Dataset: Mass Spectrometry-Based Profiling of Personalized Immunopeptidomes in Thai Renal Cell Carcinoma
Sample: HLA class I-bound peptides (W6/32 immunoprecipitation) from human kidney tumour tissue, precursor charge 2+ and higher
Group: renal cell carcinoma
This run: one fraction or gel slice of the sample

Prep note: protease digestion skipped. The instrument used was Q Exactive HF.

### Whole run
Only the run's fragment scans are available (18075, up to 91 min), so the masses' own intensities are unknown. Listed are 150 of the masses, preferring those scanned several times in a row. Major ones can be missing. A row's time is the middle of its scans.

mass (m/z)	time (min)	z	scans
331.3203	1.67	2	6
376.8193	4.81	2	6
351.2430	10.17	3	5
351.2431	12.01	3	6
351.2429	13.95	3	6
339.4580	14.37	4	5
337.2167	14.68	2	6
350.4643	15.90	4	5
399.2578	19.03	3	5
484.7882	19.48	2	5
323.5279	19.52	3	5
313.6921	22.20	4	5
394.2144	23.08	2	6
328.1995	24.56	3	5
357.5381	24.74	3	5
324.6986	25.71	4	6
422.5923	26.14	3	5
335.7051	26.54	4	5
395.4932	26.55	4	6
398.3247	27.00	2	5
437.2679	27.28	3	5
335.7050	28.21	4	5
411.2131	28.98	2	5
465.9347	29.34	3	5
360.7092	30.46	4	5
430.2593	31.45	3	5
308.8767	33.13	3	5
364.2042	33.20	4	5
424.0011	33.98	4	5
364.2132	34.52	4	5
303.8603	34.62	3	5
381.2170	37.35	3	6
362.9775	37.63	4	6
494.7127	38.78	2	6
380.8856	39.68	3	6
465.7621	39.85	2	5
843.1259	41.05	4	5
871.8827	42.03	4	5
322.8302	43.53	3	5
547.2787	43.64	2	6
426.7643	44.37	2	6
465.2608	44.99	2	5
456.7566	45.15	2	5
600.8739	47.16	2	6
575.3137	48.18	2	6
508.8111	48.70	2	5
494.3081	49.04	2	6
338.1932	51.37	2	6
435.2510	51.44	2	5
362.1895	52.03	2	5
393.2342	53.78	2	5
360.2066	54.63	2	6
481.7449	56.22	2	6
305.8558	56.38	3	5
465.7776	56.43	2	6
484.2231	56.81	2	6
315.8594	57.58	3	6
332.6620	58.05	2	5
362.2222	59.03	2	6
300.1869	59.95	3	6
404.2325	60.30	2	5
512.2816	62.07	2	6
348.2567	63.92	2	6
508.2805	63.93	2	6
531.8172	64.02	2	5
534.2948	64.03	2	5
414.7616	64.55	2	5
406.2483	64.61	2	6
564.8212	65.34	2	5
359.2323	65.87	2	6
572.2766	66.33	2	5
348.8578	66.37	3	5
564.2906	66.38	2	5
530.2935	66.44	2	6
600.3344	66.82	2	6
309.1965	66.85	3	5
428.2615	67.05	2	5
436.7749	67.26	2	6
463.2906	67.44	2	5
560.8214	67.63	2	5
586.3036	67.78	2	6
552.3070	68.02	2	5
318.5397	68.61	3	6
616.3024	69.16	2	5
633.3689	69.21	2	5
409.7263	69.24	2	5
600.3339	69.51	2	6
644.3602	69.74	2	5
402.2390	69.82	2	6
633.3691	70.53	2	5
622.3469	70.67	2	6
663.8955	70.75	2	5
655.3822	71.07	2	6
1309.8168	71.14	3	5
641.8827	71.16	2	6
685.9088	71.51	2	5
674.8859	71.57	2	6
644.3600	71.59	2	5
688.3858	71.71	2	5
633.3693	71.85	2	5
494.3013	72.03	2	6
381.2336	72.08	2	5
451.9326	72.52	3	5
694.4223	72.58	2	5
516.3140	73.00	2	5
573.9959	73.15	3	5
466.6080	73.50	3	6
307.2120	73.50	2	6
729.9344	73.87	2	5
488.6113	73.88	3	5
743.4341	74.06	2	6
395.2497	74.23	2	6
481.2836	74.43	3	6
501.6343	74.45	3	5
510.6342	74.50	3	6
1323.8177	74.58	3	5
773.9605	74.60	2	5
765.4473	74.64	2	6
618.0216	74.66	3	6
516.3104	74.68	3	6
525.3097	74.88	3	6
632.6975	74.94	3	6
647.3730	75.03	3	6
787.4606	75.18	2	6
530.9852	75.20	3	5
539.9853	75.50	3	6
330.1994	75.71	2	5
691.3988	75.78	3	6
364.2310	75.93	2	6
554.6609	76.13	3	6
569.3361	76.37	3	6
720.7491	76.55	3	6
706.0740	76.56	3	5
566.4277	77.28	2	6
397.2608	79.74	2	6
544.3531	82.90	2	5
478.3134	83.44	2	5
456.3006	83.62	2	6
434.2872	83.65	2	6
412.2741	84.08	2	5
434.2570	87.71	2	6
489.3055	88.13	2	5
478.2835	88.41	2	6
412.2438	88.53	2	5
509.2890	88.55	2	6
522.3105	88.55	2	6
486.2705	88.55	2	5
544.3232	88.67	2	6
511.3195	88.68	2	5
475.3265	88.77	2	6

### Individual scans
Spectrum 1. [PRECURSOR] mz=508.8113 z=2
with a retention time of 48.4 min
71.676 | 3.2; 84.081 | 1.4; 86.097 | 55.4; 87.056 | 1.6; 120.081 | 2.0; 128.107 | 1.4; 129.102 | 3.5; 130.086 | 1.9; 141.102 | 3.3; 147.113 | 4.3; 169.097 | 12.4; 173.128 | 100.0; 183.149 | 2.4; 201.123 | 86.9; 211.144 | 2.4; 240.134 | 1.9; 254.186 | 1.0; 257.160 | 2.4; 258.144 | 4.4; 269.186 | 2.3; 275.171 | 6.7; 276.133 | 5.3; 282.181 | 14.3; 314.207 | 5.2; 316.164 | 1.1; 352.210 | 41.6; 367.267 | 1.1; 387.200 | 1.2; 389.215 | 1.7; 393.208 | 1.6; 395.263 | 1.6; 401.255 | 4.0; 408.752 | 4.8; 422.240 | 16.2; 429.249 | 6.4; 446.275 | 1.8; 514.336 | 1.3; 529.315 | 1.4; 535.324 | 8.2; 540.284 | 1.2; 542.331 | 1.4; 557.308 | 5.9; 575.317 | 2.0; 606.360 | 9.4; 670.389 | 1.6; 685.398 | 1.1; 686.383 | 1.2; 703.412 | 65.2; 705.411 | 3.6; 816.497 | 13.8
Fragment ions:
- 147.113: y1
- 275.171: y2
- 422.240: y3
- 535.324: y4
- 606.360: y5
- 703.412: y6
- 352.210: y6++
- 816.497: y7
- 408.752: y7++
- 201.123: b2
- 314.207: b3
- 129.102: y1-H2O
- 130.086: y1-NH3
- 257.160: y2-H2O
- 258.144: y2-NH3
- 686.383: y6-NH3
- 173.128: a2
- 141.102: internal PA-CO
- 169.097: internal PA
- 183.149: internal LP-CO
- 211.144: internal LP
- 276.133: internal FQ
- 282.181: internal LPA
- 389.215: internal IFQ
- 395.263: internal ILPA
- 429.249: internal PAIF
- 557.308: internal PAIFQ
- 84.081: Imm-K-NH3
- 86.097: Imm-L/I
- 120.081: Imm-F
Top candidate: SILPAIFQK
Confidence: secure
From: Transmembrane protein 41B (TMEM41B, Q5BJD5)

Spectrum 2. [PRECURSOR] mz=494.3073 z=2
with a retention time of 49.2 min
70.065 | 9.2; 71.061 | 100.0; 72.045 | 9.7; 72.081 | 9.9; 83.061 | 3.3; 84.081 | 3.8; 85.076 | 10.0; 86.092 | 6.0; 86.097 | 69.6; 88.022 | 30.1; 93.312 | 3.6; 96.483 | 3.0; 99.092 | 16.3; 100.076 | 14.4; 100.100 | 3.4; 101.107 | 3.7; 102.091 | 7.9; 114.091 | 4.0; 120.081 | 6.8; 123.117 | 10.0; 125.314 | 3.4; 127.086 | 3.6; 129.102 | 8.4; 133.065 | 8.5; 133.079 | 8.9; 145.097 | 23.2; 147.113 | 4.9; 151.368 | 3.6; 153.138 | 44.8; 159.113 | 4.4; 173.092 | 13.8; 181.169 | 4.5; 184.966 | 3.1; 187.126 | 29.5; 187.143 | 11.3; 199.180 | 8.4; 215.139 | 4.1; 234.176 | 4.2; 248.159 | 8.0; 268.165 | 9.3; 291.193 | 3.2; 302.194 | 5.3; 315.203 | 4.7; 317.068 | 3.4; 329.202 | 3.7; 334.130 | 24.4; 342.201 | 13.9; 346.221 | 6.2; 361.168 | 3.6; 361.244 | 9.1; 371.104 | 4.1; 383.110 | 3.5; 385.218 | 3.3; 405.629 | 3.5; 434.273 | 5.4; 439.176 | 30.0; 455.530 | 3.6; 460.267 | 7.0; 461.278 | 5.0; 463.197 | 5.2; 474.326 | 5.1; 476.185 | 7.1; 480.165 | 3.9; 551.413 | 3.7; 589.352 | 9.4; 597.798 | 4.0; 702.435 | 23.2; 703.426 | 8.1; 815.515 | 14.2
Fragment ions:
- 147.113: y1
- 248.159: y2
- 361.244: y3
- 474.326: y4
- 589.352: y5
- 702.435: y6
- 815.515: y7
- 173.092: b2
- 129.102: y1-H2O
- 268.165: b3-H2O
- 145.097: a2
- 342.201: internal IID
- 84.081: Imm-K-NH3
- 86.097: Imm-L/I
- 101.107: Imm-K
Top candidate: ATIIDILTK
Confidence: secure
From: Annexin A1 (ANXA1, P04083)

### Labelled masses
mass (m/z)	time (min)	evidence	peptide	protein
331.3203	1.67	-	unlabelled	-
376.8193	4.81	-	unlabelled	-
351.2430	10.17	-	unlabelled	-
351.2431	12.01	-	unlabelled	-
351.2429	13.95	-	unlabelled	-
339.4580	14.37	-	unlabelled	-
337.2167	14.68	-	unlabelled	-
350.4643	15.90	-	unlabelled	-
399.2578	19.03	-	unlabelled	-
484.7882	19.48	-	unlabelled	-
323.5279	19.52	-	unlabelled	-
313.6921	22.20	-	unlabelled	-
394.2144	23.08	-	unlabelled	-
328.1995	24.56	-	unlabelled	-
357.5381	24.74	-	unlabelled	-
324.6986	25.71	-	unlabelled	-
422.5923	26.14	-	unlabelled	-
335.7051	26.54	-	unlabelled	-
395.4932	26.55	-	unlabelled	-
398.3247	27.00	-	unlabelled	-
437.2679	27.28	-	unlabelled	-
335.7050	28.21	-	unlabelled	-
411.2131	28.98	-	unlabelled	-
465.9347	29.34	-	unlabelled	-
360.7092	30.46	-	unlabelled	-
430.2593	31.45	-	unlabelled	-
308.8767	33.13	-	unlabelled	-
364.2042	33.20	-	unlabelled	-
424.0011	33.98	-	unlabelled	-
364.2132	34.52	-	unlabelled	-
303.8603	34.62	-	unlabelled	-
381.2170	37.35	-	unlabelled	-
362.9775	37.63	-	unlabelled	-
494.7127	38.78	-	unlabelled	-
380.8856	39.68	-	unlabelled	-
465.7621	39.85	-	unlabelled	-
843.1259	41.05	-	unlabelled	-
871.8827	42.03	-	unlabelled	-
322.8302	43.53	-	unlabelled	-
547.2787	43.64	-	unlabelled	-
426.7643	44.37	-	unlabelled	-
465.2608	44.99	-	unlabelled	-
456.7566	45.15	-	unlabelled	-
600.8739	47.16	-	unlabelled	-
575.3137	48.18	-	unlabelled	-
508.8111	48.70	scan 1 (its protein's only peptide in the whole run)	SILPAIFQK	TMEM41B (rests on one peptide)
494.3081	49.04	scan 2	ATIIDILTK	ANXA1
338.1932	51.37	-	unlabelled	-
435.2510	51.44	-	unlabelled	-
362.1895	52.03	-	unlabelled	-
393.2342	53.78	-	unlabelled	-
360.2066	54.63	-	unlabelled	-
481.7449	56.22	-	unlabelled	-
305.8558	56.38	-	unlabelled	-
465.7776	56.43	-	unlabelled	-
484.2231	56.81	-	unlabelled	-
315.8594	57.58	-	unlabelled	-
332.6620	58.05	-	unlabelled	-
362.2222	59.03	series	likely a PEG-type polymer or detergent, one of a series with steps of C2H4O	-
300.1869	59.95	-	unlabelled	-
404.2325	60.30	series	likely a PEG-type polymer or detergent, one of a series with steps of C2H4O	-
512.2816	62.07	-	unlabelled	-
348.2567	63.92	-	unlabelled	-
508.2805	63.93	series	likely a PEG-type polymer or detergent, one of a series with steps of C2H4O	-
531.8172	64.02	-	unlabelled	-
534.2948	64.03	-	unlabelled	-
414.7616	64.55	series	likely a PEG-type polymer or detergent, one of a series with steps of C2H4O	-
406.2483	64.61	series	likely a PEG-type polymer or detergent, one of a series with steps of C2H4O	-
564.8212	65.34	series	likely a PEG-type polymer or detergent, one of a series with steps of C2H4O	-
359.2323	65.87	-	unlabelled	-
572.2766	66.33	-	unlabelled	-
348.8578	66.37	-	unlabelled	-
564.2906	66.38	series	likely a PEG-type polymer or detergent, one of a series with steps of C2H4O	-
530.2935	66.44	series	likely a PEG-type polymer or detergent, one of a series with steps of C2H4O	-
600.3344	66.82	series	likely a PEG-type polymer or detergent, one of a series with steps of C2H4O	-
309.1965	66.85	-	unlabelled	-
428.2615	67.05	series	likely a PEG-type polymer or detergent, one of a series with steps of C2H4O	-
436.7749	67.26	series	likely a PEG-type polymer or detergent, one of a series with steps of C2H4O	-
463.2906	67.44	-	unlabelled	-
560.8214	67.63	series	likely a PEG-type polymer or detergent, one of a series with steps of C2H4O	-
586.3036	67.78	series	likely a PEG-type polymer or detergent, one of a series with steps of C2H4O	-
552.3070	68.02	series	likely a PEG-type polymer or detergent, one of a series with steps of C2H4O	-
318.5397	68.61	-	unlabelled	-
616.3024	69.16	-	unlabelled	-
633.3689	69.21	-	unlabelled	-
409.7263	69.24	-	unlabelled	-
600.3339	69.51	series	likely a PEG-type polymer or detergent, one of a series with steps of C2H4O	-
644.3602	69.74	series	likely a PEG-type polymer or detergent, one of a series with steps of C2H4O	-
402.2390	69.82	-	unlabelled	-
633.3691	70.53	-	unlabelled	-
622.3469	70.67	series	likely a PEG-type polymer or detergent, one of a series with steps of C2H4O	-
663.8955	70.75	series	likely a PEG-type polymer or detergent, one of a series with steps of C2H4O	-
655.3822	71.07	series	likely a PEG-type polymer or detergent, one of a series with steps of C2H4O	-
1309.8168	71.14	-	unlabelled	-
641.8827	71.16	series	likely a PEG-type polymer or detergent, one of a series with steps of C2H4O	-
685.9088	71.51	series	likely a PEG-type polymer or detergent, one of a series with steps of C2H4O	-
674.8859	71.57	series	likely a PEG-type polymer or detergent, one of a series with steps of C2H4O	-
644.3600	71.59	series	likely a PEG-type polymer or detergent, one of a series with steps of C2H4O	-
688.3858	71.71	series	likely a PEG-type polymer or detergent, one of a series with steps of C2H4O	-
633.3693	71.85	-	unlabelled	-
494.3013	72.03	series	likely a PEG-type polymer or detergent, one of a series with steps of C2H4O	-
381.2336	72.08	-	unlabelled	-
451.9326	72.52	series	likely a PEG-type polymer or detergent, one of a series with steps of C2H4O	-
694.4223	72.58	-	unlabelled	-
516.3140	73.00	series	likely a PEG-type polymer or detergent, one of a series with steps of C2H4O	-
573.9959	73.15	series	likely a PEG-type polymer or detergent, one of a series with steps of C2H4O	-
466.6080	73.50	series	likely a PEG-type polymer or detergent, one of a series with steps of C2H4O	-
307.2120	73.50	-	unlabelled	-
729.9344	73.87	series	likely a PEG-type polymer or detergent, one of a series with steps of C2H4O	-
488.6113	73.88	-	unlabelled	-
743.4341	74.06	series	likely a PEG-type polymer or detergent, one of a series with steps of C2H4O	-
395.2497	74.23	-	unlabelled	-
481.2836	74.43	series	likely a PEG-type polymer or detergent, one of a series with steps of C2H4O	-
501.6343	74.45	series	likely a PEG-type polymer or detergent, one of a series with steps of C2H4O	-
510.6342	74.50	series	likely a PEG-type polymer or detergent, one of a series with steps of C2H4O	-
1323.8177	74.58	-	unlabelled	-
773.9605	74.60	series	likely a PEG-type polymer or detergent, one of a series with steps of C2H4O	-
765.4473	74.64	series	likely a PEG-type polymer or detergent, one of a series with steps of C2H4O	-
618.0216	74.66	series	likely a PEG-type polymer or detergent, one of a series with steps of C2H4O	-
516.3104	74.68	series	likely a PEG-type polymer or detergent, one of a series with steps of C2H4O	-
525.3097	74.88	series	likely a PEG-type polymer or detergent, one of a series with steps of C2H4O	-
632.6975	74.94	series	likely a PEG-type polymer or detergent, one of a series with steps of C2H4O	-
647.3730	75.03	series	likely a PEG-type polymer or detergent, one of a series with steps of C2H4O	-
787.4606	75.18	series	likely a PEG-type polymer or detergent, one of a series with steps of C2H4O	-
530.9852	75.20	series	likely a PEG-type polymer or detergent, one of a series with steps of C2H4O	-
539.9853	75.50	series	likely a PEG-type polymer or detergent, one of a series with steps of C2H4O	-
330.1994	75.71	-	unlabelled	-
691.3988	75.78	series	likely a PEG-type polymer or detergent, one of a series with steps of C2H4O	-
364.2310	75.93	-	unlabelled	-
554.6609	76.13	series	likely a PEG-type polymer or detergent, one of a series with steps of C2H4O	-
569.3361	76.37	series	likely a PEG-type polymer or detergent, one of a series with steps of C2H4O	-
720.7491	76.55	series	likely a PEG-type polymer or detergent, one of a series with steps of C2H4O	-
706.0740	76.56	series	likely a PEG-type polymer or detergent, one of a series with steps of C2H4O	-
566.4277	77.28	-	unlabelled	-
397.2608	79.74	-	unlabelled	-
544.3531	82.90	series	likely a PEG-type polymer or detergent, one of a series with steps of C2H4O	-
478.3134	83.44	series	likely a PEG-type polymer or detergent, one of a series with steps of C2H4O	-
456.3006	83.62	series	likely a PEG-type polymer or detergent, one of a series with steps of C2H4O	-
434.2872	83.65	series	likely a PEG-type polymer or detergent, one of a series with steps of C2H4O	-
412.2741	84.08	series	likely a PEG-type polymer or detergent, one of a series with steps of C2H4O	-
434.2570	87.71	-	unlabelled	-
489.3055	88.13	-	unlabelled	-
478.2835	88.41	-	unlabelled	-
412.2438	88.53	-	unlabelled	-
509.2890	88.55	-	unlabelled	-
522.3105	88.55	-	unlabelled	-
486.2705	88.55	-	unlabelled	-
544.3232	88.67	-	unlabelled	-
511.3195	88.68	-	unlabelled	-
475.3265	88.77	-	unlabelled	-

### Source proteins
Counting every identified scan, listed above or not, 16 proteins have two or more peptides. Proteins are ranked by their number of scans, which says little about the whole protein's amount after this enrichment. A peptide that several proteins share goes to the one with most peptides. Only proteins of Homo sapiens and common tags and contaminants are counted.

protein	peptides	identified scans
Annexin A1 (ANXA1, P04083)	2	19
Ubiquinol-cytochrome c reductase complex assembly factor 5 (UQCC5, Q8WVI0)	2	18
Plexin-A1 (PLXNA1, Q9UIW2) (or a close relative)	4	14
Albumin (ALB, P02769, Bos taurus), a common contaminant	3	4
Alpha-1-antitrypsin (SERPINA1, P01009)	2	4
tRNA (guanine(27)-N(2))-dimethyltransferase (TRMT1L, Q7Z2T5)	2	4
Filamin-A (FLNA, P21333)	3	3
ATP-dependent RNA helicase DHX15 (DHX15, O43143)	2	3
Serine hydroxymethyltransferase, cytosolic (SHMT1, P34896)	2	3
Glutamine--fructose-6-phosphate aminotransferase [isomerizing] 2 (GFPT2, O94808)	2	3
Protein mono-ADP-ribosyltransferase PARP9 (PARP9, Q8IXQ6)	2	3
UDP-glucuronosyltransferase 2A3 (UGT2A3, Q6UWM9)	2	3
Probable E3 ubiquitin-protein ligase HERC4 (HERC4, Q5GLZ8)	2	3
Guanine nucleotide-binding protein G(I)/G(S)/G(T) subunit beta-2 (GNB2, P62879) (or a close relative)	2	2
DNA-dependent protein kinase catalytic subunit (PRKDC, P78527)	2	2
Chromodomain-helicase-DNA-binding protein 4 (CHD4, Q14839)	2	2